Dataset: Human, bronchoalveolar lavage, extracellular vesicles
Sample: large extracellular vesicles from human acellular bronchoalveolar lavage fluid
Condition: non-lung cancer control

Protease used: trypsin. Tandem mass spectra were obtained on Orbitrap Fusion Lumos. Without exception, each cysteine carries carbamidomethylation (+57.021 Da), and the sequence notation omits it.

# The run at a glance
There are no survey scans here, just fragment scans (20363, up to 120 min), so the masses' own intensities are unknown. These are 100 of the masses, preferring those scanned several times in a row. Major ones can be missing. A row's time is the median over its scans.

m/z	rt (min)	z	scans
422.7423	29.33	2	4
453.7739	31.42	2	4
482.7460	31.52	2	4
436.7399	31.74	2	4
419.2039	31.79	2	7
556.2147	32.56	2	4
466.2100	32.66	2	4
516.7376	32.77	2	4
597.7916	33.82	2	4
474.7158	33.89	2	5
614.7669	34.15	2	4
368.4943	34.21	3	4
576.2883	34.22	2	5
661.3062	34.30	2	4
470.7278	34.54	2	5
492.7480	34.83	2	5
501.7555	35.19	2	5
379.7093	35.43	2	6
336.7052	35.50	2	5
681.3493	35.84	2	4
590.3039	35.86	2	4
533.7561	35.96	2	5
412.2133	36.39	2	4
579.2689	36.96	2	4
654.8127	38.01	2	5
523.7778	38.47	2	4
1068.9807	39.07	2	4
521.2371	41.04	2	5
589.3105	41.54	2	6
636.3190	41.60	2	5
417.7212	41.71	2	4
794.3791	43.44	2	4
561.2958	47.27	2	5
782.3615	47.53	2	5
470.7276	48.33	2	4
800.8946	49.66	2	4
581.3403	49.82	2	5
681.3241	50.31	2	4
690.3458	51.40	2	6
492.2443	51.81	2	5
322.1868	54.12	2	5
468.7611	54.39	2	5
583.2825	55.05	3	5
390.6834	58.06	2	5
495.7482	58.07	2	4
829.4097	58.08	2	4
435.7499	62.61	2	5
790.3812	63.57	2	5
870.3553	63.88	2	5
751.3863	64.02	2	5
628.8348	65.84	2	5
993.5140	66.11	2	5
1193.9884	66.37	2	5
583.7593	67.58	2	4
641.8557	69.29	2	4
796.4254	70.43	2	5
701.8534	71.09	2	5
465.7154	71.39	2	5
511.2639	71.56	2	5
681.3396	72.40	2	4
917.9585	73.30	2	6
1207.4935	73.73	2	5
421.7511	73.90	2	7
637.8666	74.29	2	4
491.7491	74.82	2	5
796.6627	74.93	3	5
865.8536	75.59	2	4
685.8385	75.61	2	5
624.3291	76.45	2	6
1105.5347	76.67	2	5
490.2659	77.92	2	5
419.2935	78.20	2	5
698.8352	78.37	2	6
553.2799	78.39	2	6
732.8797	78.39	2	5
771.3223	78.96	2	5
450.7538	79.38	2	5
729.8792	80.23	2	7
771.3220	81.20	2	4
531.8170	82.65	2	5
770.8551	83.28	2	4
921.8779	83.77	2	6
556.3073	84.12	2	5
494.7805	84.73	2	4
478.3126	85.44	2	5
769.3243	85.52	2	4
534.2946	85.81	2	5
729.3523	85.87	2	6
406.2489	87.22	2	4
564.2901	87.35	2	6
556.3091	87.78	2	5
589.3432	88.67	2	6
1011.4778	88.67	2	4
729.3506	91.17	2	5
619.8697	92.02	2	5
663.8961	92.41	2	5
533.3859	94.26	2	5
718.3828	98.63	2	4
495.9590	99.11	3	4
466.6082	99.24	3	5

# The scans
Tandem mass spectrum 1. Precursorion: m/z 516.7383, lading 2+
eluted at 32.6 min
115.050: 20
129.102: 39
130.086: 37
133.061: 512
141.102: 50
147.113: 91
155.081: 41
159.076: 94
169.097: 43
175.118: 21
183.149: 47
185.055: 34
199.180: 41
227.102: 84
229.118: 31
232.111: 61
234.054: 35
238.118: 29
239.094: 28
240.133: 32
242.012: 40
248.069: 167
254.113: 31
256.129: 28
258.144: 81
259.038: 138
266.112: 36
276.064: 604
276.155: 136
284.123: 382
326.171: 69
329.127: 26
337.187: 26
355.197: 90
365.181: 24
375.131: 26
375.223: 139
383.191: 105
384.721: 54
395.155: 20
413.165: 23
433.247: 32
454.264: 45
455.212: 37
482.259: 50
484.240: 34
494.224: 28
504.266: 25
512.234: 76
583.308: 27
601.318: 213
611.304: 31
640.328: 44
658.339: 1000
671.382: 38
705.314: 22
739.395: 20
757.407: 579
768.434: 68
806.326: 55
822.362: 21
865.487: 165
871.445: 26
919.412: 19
Top candidate: DCVGPEVEK, probability 99%
From: Phosphoglycerate kinase 1 (PGK1, P00558)
Annotated peaks:
| m/z | ion |
|---|---|
| 658.339 | y6 |
| 276.064 | b2 |
| 757.407 | y7 |
| 284.123 | GPE internal |
| 601.318 | y5 |
| 248.069 | a2 |
| 375.223 | y3 |
| 276.155 | y2 |
| 383.191 | VGPE internal |
| 147.113 | y1 |
| 227.102 | PE internal |
| 258.144 | y2-H2O |
| 326.171 | PEV internal |
| 640.328 | y6-H2O |
| 155.081 | GP internal |
| 129.102 | y1-H2O |
| 130.086 | y1-NH3 |
| 455.212 | PEVE internal |
| 266.112 | GPE-H2O internal |
| 229.118 | EV internal |
| 583.308 | y5-H2O |
| 375.131 | b3 |
| 504.266 | y4 |
| 739.395 | y7-H2O |

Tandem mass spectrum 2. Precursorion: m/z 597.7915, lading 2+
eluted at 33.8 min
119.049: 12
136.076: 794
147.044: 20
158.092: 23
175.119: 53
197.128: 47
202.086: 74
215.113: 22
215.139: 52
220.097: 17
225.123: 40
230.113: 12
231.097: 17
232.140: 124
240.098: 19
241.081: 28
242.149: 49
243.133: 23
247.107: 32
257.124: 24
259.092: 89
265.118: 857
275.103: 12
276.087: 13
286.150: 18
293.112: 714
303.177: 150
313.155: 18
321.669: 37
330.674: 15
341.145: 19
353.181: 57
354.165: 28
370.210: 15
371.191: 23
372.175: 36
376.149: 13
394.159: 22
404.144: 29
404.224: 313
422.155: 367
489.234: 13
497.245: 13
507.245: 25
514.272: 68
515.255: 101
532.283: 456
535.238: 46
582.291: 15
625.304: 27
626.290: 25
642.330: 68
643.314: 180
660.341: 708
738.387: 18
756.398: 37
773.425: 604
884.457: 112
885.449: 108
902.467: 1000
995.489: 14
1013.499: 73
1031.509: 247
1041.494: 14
Top candidate: YEELQQTAGR, probability 99%
From: Keratin, type II cytoskeletal 5 (KRT5, P13647) (or a close relative), a common contaminant
Annotated peaks:
| m/z | ion |
|---|---|
| 902.467 | y8 |
| 265.118 | a2 |
| 136.076 | immonium Y |
| 293.112 | b2 |
| 660.341 | y6 |
| 773.425 | y7 |
| 532.283 | y5 |
| 422.155 | b3 |
| 404.224 | y4 |
| 1031.509 | y9 |
| 643.314 | y6-NH3 |
| 303.177 | y3 |
| 232.140 | y2 |
| 884.457 | y8-H2O |
| 885.449 | y8-NH3 |
| 515.255 | y5-NH3 |
| 259.092 | EE internal |
| 1013.499 | y9-H2O |
| 642.330 | y6-H2O |
| 514.272 | y5-H2O |
| 353.181 | ELQ-H2O internal |
| 175.119 | y1 |
| 215.139 | EL-CO internal |
| 242.149 | LQ internal |
| 535.238 | b4 |
| 225.123 | EL-H2O internal |
| 321.669 | y6-H2O++ |
| 756.398 | y7-NH3 |
| 372.175 | EEL internal |
| 404.144 | b3-H2O |
| 354.165 | EEL-H2O internal |
| 241.081 | EE-H2O internal |
| 507.245 | a4 |
| 257.124 | QQ internal |
| 371.191 | ELQ internal |
| 158.092 | y1-NH3 |
| 243.133 | EL internal |
| 394.159 | a3 |
| 215.113 | y2-NH3 |
| 286.150 | y3-NH3 |
| 231.097 | EE-CO internal |
| 330.674 | y6++ |
| 370.210 | LQQ internal |
| 275.103 | b2-H2O |
| 230.113 | QT internal |

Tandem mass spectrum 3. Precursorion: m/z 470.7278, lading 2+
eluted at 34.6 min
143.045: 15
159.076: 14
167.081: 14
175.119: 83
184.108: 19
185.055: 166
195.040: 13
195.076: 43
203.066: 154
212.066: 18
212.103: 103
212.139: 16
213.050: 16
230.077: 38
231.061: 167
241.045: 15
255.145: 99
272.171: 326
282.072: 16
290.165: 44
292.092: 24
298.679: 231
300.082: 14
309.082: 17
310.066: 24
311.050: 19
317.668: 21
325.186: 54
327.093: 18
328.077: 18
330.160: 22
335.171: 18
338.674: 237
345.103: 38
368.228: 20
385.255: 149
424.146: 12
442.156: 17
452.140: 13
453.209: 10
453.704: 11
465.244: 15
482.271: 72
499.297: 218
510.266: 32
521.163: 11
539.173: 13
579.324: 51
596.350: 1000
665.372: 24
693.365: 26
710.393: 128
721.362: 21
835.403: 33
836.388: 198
Top candidate: DDNPNLPR, probability 99%
From: Albumin (ALB, P02768)
Annotated peaks:
| m/z | ion |
|---|---|
| 596.350 | y5 |
| 272.171 | y2 |
| 298.679 | y5++ |
| 499.297 | y4 |
| 231.061 | b2 |
| 203.066 | a2 |
| 385.255 | y3 |
| 710.393 | y6 |
| 212.103 | NP internal |
| 255.145 | y2-NH3 |
| 175.119 | y1 |
| 482.271 | y4-NH3 |
| 325.186 | PNL internal |
| 579.324 | y5-NH3 |
| 290.165 | y5-NH3++ |
| 230.077 | DN internal |
| 345.103 | b3 |
| 693.365 | y6-NH3 |
| 368.228 | y3-NH3 |
| 184.108 | NP-CO internal |
| 328.077 | b3-NH3 |
| 327.093 | b3-H2O |
| 442.156 | b4 |
| 213.050 | b2-H2O |
| 539.173 | b5-NH3 |
| 424.146 | b4-H2O |

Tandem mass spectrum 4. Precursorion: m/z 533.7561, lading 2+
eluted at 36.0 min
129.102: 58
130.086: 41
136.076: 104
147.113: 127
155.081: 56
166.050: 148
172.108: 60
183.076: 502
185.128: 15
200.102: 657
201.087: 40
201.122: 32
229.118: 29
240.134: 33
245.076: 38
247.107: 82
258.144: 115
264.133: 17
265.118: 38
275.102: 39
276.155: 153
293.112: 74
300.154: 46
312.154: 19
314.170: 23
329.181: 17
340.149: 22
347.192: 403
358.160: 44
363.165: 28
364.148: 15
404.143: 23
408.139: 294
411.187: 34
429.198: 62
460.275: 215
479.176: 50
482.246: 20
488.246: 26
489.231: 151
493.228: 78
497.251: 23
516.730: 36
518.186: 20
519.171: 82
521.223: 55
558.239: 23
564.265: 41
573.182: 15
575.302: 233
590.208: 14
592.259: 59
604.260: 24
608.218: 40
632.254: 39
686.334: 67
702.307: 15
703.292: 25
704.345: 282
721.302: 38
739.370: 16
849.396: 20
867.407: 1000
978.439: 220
Top candidate: AQYEDIAQ[Deamidated]K, probability 99%
From: Keratin, type II cytoskeletal 1 (KRT1, P04264) (or a close relative), a common contaminant
Annotated peaks:
| m/z | ion |
|---|---|
| 867.407 | y7 |
| 200.102 | b2 |
| 183.076 | b2-NH3 |
| 347.192 | y3 |
| 408.139 | YED internal |
| 704.345 | y6 |
| 575.302 | y5 |
| 978.439 | y8-NH3 |
| 460.275 | y4 |
| 276.155 | y2 |
| 489.231 | y8-H2O++ |
| 147.113 | y1 |
| 258.144 | y2-H2O |
| 136.076 | immonium Y |
| 293.112 | YE internal |
| 686.334 | y6-H2O |
| 429.198 | EDIA internal |
| 172.108 | a2 |
| 129.102 | y1-H2O |
| 521.223 | YEDI internal |
| 300.154 | DIA internal |
| 358.160 | EDI internal |
| 130.086 | y1-NH3 |
| 201.087 | AQ[Deamidated] internal |
| 275.102 | YE-H2O internal |
| 245.076 | ED internal |
| 265.118 | YE-CO internal |
| 201.122 | DI-CO internal |
| 229.118 | DI internal |
| 363.165 | b3 |
| 703.292 | b6-NH3 |
| 314.170 | IAQ[Deamidated] internal |
| 340.149 | EDI-H2O internal |
| 849.396 | y7-H2O |
| 329.181 | y3-H2O |
| 702.307 | b6-H2O |
| 185.128 | IA internal |
| 590.208 | b5-NH3 |

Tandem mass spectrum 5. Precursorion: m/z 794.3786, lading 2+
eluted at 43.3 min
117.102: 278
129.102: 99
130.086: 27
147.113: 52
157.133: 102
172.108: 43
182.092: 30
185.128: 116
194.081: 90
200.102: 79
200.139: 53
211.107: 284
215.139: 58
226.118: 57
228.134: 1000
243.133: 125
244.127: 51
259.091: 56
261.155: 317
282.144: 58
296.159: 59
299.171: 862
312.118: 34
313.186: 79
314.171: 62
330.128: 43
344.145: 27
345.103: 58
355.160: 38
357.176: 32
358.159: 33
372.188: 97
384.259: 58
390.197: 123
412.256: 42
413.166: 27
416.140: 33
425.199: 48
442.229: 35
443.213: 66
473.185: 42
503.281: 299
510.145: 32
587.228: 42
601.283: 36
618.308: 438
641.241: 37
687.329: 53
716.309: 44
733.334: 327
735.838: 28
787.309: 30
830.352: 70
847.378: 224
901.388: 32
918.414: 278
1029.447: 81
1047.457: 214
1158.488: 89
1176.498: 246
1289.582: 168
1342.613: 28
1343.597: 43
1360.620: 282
Top candidate: VQALEEANN[Deamidated]DLENK, probability 95%
From: Keratin, type I cytoskeletal 9 (KRT9, P35527) (or a close relative), a common contaminant
Annotated peaks:
| m/z | ion |
|---|---|
| 228.134 | b2 |
| 299.171 | b3 |
| 618.308 | y5 |
| 733.334 | y6 |
| 261.155 | y2 |
| 503.281 | y4 |
| 211.107 | b2-NH3 |
| 1360.620 | y12 |
| 918.414 | y8 |
| 1176.498 | y10 |
| 847.378 | y7 |
| 1047.457 | y9 |
| 1289.582 | y11 |
| 243.133 | LE internal |
| 390.197 | y3 |
| 185.128 | AL internal |
| 157.133 | AL-CO internal |
| 129.102 | y1-H2O |
| 372.188 | y3-H2O |
| 1158.488 | y10-H2O |
| 1029.447 | y9-H2O |
| 313.186 | QAL internal |
| 200.102 | QA internal |
| 830.352 | y7-NH3 |
| 443.213 | ALEE internal |
| 314.171 | ALE internal |
| 296.159 | ALE-H2O internal |
| 282.144 | b3-NH3 |
| 384.259 | a4 |
| 215.139 | LE-CO internal |
| 345.103 | NN[Deamidated]D internal |
| 259.091 | EE internal |
| 200.139 | a2 |
| 147.113 | y1 |
| 244.127 | y2-NH3 |
| 716.309 | y6-NH3 |
| 172.108 | QA-CO internal |
| 330.128 | EEA internal |
| 1343.597 | y12-NH3 |
| 473.185 | N[Deamidated]DLE internal |
| 412.256 | b4 |
| 601.283 | y5-NH3 |
| 442.229 | QALE internal |
| 312.118 | EEA-H2O internal |
| 358.159 | DLE internal |
| 416.140 | ANN[Deamidated]D internal |
| 357.176 | LEN internal |
| 901.388 | y8-NH3 |
| 1342.613 | y12-H2O |
| 735.838 | y13-H2O++ |
| 130.086 | y1-NH3 |
| 344.145 | N[Deamidated]DL internal |

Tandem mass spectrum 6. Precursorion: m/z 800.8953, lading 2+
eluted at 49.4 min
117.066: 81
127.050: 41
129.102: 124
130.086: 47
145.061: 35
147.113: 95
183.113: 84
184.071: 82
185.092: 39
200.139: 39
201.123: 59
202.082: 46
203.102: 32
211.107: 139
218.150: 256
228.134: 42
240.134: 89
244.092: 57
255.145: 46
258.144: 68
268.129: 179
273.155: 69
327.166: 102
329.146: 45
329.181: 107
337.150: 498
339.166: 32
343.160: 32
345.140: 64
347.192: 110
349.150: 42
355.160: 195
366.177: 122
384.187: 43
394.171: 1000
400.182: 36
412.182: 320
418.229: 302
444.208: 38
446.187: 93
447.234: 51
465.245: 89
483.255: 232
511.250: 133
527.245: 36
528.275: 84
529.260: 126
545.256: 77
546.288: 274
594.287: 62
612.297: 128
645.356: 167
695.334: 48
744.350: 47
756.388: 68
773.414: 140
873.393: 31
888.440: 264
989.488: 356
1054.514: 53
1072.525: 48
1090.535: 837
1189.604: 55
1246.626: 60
Top candidate: [Gln->pyro-Glu]-QVGSGVTTDQVQAEAK, probability 99%
From: Immunoglobulin heavy constant mu (IGHM, P01871) (or a close relative)
Annotated peaks:
| m/z | ion |
|---|---|
| 394.171 | b5-H2O |
| 1090.535 | y10 |
| 337.150 | b4-H2O |
| 989.488 | y9 |
| 412.182 | b5 |
| 418.229 | y4 |
| 546.288 | y5 |
| 888.440 | y8 |
| 218.150 | y2 |
| 483.255 | a6 |
| 355.160 | b4 |
| 268.129 | b3 |
| 645.356 | y6 |
| 773.414 | y7 |
| 211.107 | b2 |
| 511.250 | b6 |
| 612.297 | b7 |
| 529.260 | y5-NH3 |
| 129.102 | y1-H2O |
| 347.192 | y3 |
| 329.181 | y3-H2O |
| 327.166 | a4 |
| 147.113 | y1 |
| 446.187 | TTDQ internal |
| 240.134 | a3 |
| 183.113 | a2 |
| 528.275 | y5-H2O |
| 184.071 | GSG-H2O internal |
| 117.066 | GS-CO internal |
| 756.388 | y7-NH3 |
| 258.144 | GVT internal |
| 345.140 | TDQ internal |
| 594.287 | b7-H2O |
| 1246.626 | y12 |
| 201.123 | y2-NH3 |
| 244.092 | DQ internal |
| 1189.604 | y11 |
| 695.334 | b8-H2O |
| 1072.525 | y10-H2O |
| 130.086 | y1-NH3 |
| 202.082 | GSG internal |
| 329.146 | QAE internal |
| 384.187 | a5 |
| 228.134 | QV internal |
| 127.050 | GS-H2O internal |
| 185.092 | TT-H2O internal |
| 200.139 | y2-H2O |
| 444.208 | TDQV internal |
| 400.182 | QAEA internal |
| 145.061 | GS internal |
| 343.160 | DQV internal |
| 203.102 | TT internal |

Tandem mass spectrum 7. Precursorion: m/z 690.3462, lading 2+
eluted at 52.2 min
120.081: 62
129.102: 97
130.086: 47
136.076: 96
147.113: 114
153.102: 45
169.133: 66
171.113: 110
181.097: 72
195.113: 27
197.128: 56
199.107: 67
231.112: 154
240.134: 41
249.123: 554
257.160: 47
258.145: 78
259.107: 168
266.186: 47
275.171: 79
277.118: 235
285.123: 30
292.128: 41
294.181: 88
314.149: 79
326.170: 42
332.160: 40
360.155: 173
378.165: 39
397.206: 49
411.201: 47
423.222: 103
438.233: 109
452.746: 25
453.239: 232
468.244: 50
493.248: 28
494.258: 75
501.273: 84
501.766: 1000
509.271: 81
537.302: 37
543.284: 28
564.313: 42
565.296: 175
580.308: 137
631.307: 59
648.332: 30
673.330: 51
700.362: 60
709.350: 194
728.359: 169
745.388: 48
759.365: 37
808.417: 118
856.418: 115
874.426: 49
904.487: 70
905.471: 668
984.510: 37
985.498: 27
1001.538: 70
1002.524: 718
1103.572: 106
Top candidate: EFTPPVQ[Deamidated]AAYQK, probability 99%
From: Hemoglobin subunit beta (HBB, P68871) (or a close relative)
Annotated peaks:
| m/z | ion |
|---|---|
| 501.766 | y9++ |
| 1002.524 | y9 |
| 905.471 | y8 |
| 249.123 | a2 |
| 277.118 | b2 |
| 453.239 | y8++ |
| 709.350 | y6 |
| 565.296 | PPVQ[Deamidated]AA internal |
| 360.155 | b3-H2O |
| 259.107 | b2-H2O |
| 580.308 | y5 |
| 808.417 | y7 |
| 147.113 | y1 |
| 171.113 | TP-CO internal |
| 438.233 | y3 |
| 1103.572 | y10 |
| 423.222 | PPVQ[Deamidated] internal |
| 129.102 | y1-H2O |
| 136.076 | immonium Y |
| 294.181 | PPV internal |
| 509.271 | y4 |
| 275.171 | y2 |
| 258.145 | y2-NH3 |
| 494.258 | PPVQ[Deamidated]A internal |
| 181.097 | TP-H2O internal |
| 199.107 | TP internal |
| 169.133 | PV-CO internal |
| 120.081 | immonium F |
| 631.307 | PVQ[Deamidated]AAY internal |
| 197.128 | PV internal |
| 468.244 | PVQ[Deamidated]AA internal |
| 397.206 | PVQ[Deamidated]A internal |
| 130.086 | y1-NH3 |
| 257.160 | y2-H2O |
| 326.170 | PVQ[Deamidated] internal |
| 292.128 | YQ internal |
| 378.165 | b3 |
| 543.284 | y10-H2O++ |
| 493.248 | y9-NH3++ |
| 985.498 | y9-NH3 |
| 195.113 | PP internal |

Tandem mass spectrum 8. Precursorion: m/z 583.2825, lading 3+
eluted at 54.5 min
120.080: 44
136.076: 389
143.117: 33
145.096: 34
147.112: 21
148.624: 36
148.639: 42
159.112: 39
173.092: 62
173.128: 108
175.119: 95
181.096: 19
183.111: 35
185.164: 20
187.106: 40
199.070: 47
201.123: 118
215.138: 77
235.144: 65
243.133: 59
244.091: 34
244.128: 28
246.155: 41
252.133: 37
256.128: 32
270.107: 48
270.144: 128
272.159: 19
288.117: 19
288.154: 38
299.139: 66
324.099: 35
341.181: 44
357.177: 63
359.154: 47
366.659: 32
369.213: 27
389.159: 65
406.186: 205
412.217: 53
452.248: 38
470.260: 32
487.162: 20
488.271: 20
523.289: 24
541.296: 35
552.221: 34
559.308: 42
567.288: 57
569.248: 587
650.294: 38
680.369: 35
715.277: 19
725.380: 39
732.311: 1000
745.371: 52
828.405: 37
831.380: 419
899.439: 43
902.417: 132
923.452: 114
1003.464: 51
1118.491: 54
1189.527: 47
Top candidate: LSSVTAADTAVYYCAR, probability 99%
From: Immunoglobulin heavy variable 4-31 (IGHV4-31, P0DP07) (or a close relative)
Annotated peaks:
| m/z | ion |
|---|---|
| 732.311 | y5 |
| 569.248 | y4 |
| 831.380 | y6 |
| 136.076 | immonium Y |
| 406.186 | y3 |
| 902.417 | y7 |
| 270.144 | b3-H2O |
| 201.123 | b2 |
| 173.128 | a2 |
| 175.119 | y1 |
| 389.159 | y3-NH3 |
| 173.092 | TA internal |
| 1118.491 | y9 |
| 745.371 | b8 |
| 1003.464 | y8 |
| 270.107 | ADT-H2O internal |
| 359.154 | TAAD internal |
| 1189.527 | y10 |
| 899.439 | b10-H2O |
| 559.308 | b6 |
| 246.155 | y2 |
| 187.106 | SV internal |
| 159.112 | SV-CO internal |
| 288.154 | b3 |
| 828.405 | b9-H2O |
| 183.111 | b2-H2O |
| 324.099 | YC internal |
| 541.296 | b6-H2O |
| 552.221 | y4-NH3 |
| 145.096 | TA-CO internal |
| 366.659 | y5++ |
| 470.260 | b5-H2O |
| 244.128 | TAA internal |
| 369.213 | b4-H2O |
| 488.271 | b5 |
| 487.162 | YYC internal |
| 288.117 | ADT internal |
| 272.159 | VTA internal |

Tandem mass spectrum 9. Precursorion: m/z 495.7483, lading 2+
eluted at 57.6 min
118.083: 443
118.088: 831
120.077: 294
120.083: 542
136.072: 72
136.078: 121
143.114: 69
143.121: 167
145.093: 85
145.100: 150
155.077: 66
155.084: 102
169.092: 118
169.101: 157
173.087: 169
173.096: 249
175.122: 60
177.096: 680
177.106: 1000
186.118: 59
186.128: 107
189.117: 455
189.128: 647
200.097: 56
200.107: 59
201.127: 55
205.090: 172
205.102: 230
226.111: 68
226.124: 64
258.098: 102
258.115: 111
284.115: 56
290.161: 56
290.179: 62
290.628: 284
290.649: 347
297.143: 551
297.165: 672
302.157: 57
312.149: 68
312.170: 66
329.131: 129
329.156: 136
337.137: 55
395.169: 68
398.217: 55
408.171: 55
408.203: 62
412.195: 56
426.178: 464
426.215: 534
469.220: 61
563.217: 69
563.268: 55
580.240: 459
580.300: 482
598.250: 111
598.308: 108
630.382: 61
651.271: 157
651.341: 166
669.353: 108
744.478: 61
Top candidate: GFPAQEATAV, probability 99%
From: Mucin-5B (MUC5B, Q9HC84)
Annotated peaks:
| m/z | ion |
|---|---|
| 177.106 | a2 |
| 118.088 | y1 |
| 297.165 | PAQ internal |
| 189.128 | y2 |
| 120.083 | immonium F |
| 426.215 | PAQE internal |
| 205.102 | b2 |
| 329.156 | AQE internal |
| 290.179 | y3 |
| 302.157 | b3 |

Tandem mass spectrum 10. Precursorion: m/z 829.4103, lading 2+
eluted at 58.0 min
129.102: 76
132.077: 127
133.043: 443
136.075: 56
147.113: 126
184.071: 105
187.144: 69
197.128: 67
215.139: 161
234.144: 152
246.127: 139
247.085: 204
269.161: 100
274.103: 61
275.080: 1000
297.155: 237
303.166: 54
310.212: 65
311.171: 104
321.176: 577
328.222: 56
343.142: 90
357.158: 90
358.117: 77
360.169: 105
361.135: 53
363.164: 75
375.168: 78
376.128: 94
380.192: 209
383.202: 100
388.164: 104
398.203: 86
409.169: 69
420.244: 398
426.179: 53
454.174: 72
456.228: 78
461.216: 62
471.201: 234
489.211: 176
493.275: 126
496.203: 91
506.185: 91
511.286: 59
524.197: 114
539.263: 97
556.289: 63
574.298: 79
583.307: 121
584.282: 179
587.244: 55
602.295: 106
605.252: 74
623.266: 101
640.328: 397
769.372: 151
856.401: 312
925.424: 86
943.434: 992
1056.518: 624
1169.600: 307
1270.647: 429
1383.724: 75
Top candidate: GGCITLISSEGYVSSK, probability 99%
From: Polymeric immunoglobulin receptor (PIGR, P01833)
Annotated peaks:
| m/z | ion |
|---|---|
| 275.080 | b3 |
| 943.434 | y9 |
| 1056.518 | y10 |
| 321.176 | y3 |
| 133.043 | immonium C(cam) |
| 1270.647 | y12 |
| 420.244 | y4 |
| 640.328 | y6 |
| 856.401 | y8 |
| 1169.600 | y11 |
| 471.201 | b5-H2O |
| 247.085 | a3 |
| 584.282 | b6-H2O |
| 489.211 | b5 |
| 215.139 | IT internal |
| 234.144 | y2 |
| 769.372 | y7 |
| 147.113 | y1 |
| 583.307 | y5 |
| 602.295 | b6 |
| 360.169 | a4 |
| 388.164 | b4 |
| 357.158 | CIT-H2O internal |
| 925.424 | y9-H2O |
| 574.298 | a6 |
| 375.168 | CIT internal |
| 129.102 | y1-H2O |
| 1383.724 | y13 |
| 187.144 | IT-CO internal |
| 197.128 | IT-H2O internal |
| 310.212 | ITL-H2O internal |
| 461.216 | a5 |
| 274.103 | SEG internal |
| 136.075 | immonium Y |
| 328.222 | ITL internal |
| 303.166 | y3-H2O |
| 361.135 | SSEG internal |

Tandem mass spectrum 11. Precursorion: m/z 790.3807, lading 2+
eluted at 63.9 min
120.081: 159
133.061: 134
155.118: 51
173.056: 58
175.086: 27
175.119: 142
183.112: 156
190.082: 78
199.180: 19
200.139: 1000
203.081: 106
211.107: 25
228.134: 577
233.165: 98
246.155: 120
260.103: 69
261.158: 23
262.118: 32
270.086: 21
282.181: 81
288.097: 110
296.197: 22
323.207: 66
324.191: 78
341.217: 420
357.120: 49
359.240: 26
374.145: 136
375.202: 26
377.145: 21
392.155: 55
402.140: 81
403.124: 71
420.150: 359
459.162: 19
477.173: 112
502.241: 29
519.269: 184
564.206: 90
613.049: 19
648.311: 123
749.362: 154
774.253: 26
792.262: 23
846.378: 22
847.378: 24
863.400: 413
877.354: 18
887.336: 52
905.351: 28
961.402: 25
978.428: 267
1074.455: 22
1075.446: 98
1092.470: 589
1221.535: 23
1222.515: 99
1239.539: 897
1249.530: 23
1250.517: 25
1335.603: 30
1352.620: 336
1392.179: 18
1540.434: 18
Top candidate: NLLFNDNTECLAR, probability 99%
From: Lactotransferrin (LTF, P02788)
Annotated peaks:
| m/z | ion |
|---|---|
| 200.139 | a2 |
| 1239.539 | y10 |
| 1092.470 | y9 |
| 228.134 | b2 |
| 341.217 | b3 |
| 863.400 | y7 |
| 1352.620 | y11 |
| 978.428 | y8 |
| 519.269 | y4 |
| 120.081 | immonium F |
| 749.362 | y6 |
| 175.119 | y1 |
| 648.311 | y5 |
| 246.155 | y2 |
| 1222.515 | y10-NH3 |
| 1075.446 | y9-NH3 |
| 233.165 | LF-CO internal |
| 324.191 | b3-NH3 |
| 323.207 | b3-H2O |
| 262.118 | FN internal |
| 1335.603 | y11-NH3 |
| 502.241 | y4-NH3 |
| 375.202 | LFN internal |
| 359.240 | y3 |
| 961.402 | y8-NH3 |
| 211.107 | b2-NH3 |
| 847.378 | y7-NH3 isotope |
| 261.158 | LF internal |
| 846.378 | y7-NH3 |
| 1074.455 | y9-H2O |
| 377.145 | FND internal |

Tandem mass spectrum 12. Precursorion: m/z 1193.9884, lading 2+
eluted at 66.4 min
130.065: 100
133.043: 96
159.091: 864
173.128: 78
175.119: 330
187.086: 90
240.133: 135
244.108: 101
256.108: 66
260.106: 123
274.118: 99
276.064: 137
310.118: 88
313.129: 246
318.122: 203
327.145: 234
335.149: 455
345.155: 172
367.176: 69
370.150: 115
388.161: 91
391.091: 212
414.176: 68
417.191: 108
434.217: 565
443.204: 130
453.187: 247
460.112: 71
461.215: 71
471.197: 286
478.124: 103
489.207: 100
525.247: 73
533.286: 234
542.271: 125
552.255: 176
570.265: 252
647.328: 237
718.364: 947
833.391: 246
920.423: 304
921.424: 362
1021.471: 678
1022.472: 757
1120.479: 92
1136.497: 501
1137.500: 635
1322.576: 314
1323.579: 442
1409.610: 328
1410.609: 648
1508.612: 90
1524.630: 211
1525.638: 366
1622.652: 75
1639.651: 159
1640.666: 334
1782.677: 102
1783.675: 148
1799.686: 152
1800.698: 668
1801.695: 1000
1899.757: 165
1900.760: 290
Top candidate: GSWGTVCDDSWDTSDANVVCR, probability 99%
From: Scavenger receptor cysteine-rich domain-containing protein DMBT1 (DMBT1, Q9UGM3)
Annotated peaks:
| m/z | ion |
|---|---|
| 718.364 | y6 |
| 159.091 | immonium W |
| 1022.472 | y9 isotope |
| 1021.471 | y9 |
| 1137.500 | y10 isotope |
| 434.217 | y3 |
| 1136.497 | y10 |
| 335.149 | y2 |
| 1323.579 | y11 isotope |
| 1525.638 | y13 isotope |
| 175.119 | y1 |
| 1409.610 | y12 |
| 1322.576 | y11 |
| 920.423 | y8 |
| 471.197 | b5-H2O |
| 570.265 | b6-H2O |
| 833.391 | y7 |
| 313.129 | b3-H2O |
| 647.328 | y5 |
| 327.145 | WGT-H2O internal |
| 533.286 | y4 |
| 391.091 | CDD internal |
| 1524.630 | y13 |
| 318.122 | y2-NH3 |
| 345.155 | WGT internal |
| 1639.651 | y14 |
| 1799.686 | y15 |
| 1783.675 | y15-NH3 isotope |
| 276.064 | CD internal |
| 260.106 | VC internal |
| 370.150 | b4-H2O |
| 417.191 | y3-NH3 |
| 478.124 | CDDS internal |
| 1782.677 | y15-NH3 |
| 244.108 | WG internal |
| 489.207 | b5 |
| 274.118 | SW internal |
| 133.043 | immonium C(cam) |
| 388.161 | b4 |
| 461.215 | a5 |
| 256.108 | SW-H2O internal |

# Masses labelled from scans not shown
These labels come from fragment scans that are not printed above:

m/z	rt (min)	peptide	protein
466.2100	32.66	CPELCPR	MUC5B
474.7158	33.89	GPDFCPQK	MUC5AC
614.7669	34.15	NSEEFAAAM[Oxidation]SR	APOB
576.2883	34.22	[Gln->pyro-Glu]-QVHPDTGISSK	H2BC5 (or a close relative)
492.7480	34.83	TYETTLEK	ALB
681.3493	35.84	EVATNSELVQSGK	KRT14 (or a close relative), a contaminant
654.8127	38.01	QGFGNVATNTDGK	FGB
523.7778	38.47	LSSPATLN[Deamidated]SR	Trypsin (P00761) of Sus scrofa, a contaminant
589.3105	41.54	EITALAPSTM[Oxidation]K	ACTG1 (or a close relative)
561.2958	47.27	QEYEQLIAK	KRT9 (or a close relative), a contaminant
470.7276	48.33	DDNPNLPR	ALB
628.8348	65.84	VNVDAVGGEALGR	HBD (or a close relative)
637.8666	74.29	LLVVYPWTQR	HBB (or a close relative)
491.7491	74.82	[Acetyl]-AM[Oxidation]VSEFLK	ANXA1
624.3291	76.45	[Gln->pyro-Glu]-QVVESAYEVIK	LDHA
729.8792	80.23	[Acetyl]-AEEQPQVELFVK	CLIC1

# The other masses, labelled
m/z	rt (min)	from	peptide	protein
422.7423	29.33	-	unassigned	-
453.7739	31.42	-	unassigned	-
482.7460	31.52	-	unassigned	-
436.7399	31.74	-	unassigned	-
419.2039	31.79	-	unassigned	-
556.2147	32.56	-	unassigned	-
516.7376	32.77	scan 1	DCVGPEVEK	PGK1
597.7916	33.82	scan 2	YEELQQTAGR	KRT5 (or a close relative), a contaminant
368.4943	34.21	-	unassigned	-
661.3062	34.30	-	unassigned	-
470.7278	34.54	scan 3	DDNPNLPR	ALB
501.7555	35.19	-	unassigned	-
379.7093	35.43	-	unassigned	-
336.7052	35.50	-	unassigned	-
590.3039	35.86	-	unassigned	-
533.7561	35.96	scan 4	AQYEDIAQ[Deamidated]K	KRT1 (or a close relative), a contaminant
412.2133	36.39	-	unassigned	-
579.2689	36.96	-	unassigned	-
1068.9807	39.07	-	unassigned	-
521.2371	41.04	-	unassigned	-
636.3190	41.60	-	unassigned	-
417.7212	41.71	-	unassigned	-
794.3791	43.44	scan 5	VQALEEANN[Deamidated]DLENK	KRT9 (or a close relative), a contaminant
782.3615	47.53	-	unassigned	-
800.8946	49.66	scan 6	[Gln->pyro-Glu]-QVGSGVTTDQVQAEAK	IGHM (or a close relative)
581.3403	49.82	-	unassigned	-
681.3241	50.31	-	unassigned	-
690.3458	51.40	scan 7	EFTPPVQ[Deamidated]AAYQK	HBB (or a close relative)
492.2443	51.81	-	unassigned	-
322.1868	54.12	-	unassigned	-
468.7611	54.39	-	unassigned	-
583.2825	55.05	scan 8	LSSVTAADTAVYYCAR	IGHV4-31 (or a close relative)
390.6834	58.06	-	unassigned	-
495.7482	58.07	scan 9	GFPAQEATAV	MUC5B
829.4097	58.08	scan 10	GGCITLISSEGYVSSK	PIGR
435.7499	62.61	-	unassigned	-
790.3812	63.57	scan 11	NLLFNDNTECLAR	LTF
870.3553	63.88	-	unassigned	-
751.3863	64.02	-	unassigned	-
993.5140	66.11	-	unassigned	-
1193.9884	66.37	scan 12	GSWGTVCDDSWDTSDANVVCR	DMBT1
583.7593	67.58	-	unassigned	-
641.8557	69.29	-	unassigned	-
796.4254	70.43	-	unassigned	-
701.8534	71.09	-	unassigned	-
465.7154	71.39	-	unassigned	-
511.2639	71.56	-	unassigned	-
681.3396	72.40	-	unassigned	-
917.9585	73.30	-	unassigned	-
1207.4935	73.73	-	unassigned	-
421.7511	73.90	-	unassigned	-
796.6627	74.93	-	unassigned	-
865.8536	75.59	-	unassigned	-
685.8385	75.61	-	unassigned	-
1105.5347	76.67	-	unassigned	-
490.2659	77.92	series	probably a PEG-type polymer or detergent, one of a series 44.026 Da apart in neutral mass	-
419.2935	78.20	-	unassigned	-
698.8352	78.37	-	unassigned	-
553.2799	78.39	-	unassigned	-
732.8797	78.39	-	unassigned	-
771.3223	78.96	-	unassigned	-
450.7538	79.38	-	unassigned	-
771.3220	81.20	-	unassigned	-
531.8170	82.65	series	probably a PEG-type polymer or detergent, one of a series 44.026 Da apart in neutral mass	-
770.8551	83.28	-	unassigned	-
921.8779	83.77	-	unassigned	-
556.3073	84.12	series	probably a PEG-type polymer or detergent, one of a series 44.026 Da apart in neutral mass	-
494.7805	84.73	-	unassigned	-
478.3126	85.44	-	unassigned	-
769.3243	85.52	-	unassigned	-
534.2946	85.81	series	probably a PEG-type polymer or detergent, one of a series 44.026 Da apart in neutral mass	-
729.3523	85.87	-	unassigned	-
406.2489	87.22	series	probably a PEG-type polymer or detergent, one of a series 44.026 Da apart in neutral mass	-
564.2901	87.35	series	probably a PEG-type polymer or detergent, one of a series 44.026 Da apart in neutral mass	-
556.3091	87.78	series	probably a PEG-type polymer or detergent, one of a series 44.026 Da apart in neutral mass	-
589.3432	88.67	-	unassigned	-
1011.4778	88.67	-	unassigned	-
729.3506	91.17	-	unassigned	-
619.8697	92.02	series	probably a PEG-type polymer or detergent, one of a series 44.026 Da apart in neutral mass	-
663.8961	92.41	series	probably a PEG-type polymer or detergent, one of a series 44.026 Da apart in neutral mass	-
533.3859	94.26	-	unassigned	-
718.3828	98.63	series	probably a PEG-type polymer or detergent, one of a series 44.026 Da apart in neutral mass	-
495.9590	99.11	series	probably a PEG-type polymer or detergent, one of a series 44.026 Da apart in neutral mass	-
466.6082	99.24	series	probably a PEG-type polymer or detergent, one of a series 44.026 Da apart in neutral mass	-

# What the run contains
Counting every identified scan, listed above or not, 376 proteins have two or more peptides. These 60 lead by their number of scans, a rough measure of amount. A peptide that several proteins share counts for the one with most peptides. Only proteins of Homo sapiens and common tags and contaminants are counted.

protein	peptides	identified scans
Mucin-5B (MUC5B, Q9HC84)	44	190
Keratin, type II cytoskeletal 1 (KRT1, P04264), a common contaminant	18	177
Hemoglobin subunit beta (HBB, P68871)	13	173
Keratin, type I cytoskeletal 10 (KRT10, P13645), a common contaminant	16	122
Keratin, type I cytoskeletal 9 (KRT9, P35527), a common contaminant	14	105
Alpha-2-macroglobulin (A2M, P01023)	24	103
Trypsin (P00761, Sus scrofa), a common contaminant	5	86
Keratin, type I cytoskeletal 16 (KRT16, P08779), a common contaminant	20	79
BPI fold-containing family B member 1 (BPIFB1, Q8TDL5)	15	70
Mucin-5AC (MUC5AC, P98088)	32	67
Apolipoprotein B-100 (APOB, P04114)	48	66
Albumin (ALB, P02768)	17	66
Scavenger receptor cysteine-rich domain-containing protein DMBT1 (DMBT1, Q9UGM3)	7	62
Hemoglobin subunit alpha (HBA1, P69905)	9	61
Actin, cytoplasmic 2 (ACTG1, P63261)	10	58
Lactotransferrin (LTF, P02788)	18	55
Haptoglobin (HP, P00738)	13	51
Keratin, type II cytoskeletal 2 epidermal (KRT2, P35908), a common contaminant	11	49
Immunoglobulin heavy constant mu (IGHM, P01871) (or a close relative)	9	47
Complement C3 (C3, P01024)	24	38
Keratin, type II cytoskeletal 5 (KRT5, P13647), a common contaminant	18	38
Myosin-9 (MYH9, P35579)	26	32
Cathepsin G (CTSG, P08311)	5	27
Immunoglobulin heavy constant alpha 1 (IGHA1, P01876)	5	26
IgGFc-binding protein (FCGBP, Q9Y6R7)	21	24
Neutrophil defensin 3 (DEFA3, P59666) (or a close relative)	2	24
Band 3 anion transport protein (SLC4A1, P02730)	9	23
Fibrinogen beta chain (FGB, P02675)	7	23
Apolipoprotein D (APOD, P05090)	5	22
Desmoplakin (DSP, P15924)	19	21
Spectrin beta chain, erythrocytic (SPTB, P11277)	16	21
Immunoglobulin kappa light chain (P0DOX7) (or a close relative)	5	20
Filamin-A (FLNA, P21333)	16	19
Apolipoprotein A-I (APOA1, P02647)	5	19
Protein 4.2 (EPB42, P16452)	14	18
Keratin, type II cytoskeletal 6A (KRT6A, P02538), a common contaminant	10	17
Tubulin beta-4B chain (TUBB4B, P68371)	4	17
Spectrin alpha chain, erythrocytic 1 (SPTA1, P02549)	15	16
C4b-binding protein alpha chain (C4BPA, P04003)	8	16
Immunoglobulin gamma-1 heavy chain (P0DOX5)	5	16
Polymeric immunoglobulin receptor (PIGR, P01833)	9	15
Fructose-bisphosphate aldolase A (ALDOA, P04075)	7	15
Ankyrin-1 (ANK1, P16157)	12	14
Annexin A2 (ANXA2, P07355)	11	14
Beta-lactoglobulin (LGB, P02754, Bos taurus), a common contaminant	5	14
Complement C5 (C5, P01031)	11	13
Keratin, type II cytoskeletal 8 (KRT8, P05787)	9	13
Myeloperoxidase (MPO, P05164)	8	13
Programmed cell death 6-interacting protein (PDCD6IP, Q8WUM4)	11	12
Phosphoglycerate kinase 1 (PGK1, P00558)	8	12
Sodium/potassium-transporting ATPase subunit alpha-1 (ATP1A1, P05023)	8	12
Clusterin (CLU, P10909)	7	12
Chloride intracellular channel protein 1 (CLIC1, O00299)	4	12
Filamin-B (FLNB, O75369)	11	11
Fibronectin (FN1, P02751)	10	11
Ribosome-binding protein 1 (RRBP1, Q9P2E9)	9	11
Coronin-1A (CORO1A, P31146)	7	11
Apolipoprotein E (APOE, P02649)	7	11
Keratin, type I cytoskeletal 19 (KRT19, P08727)	5	11
Histone H4 (H4C1, P62805)	4	11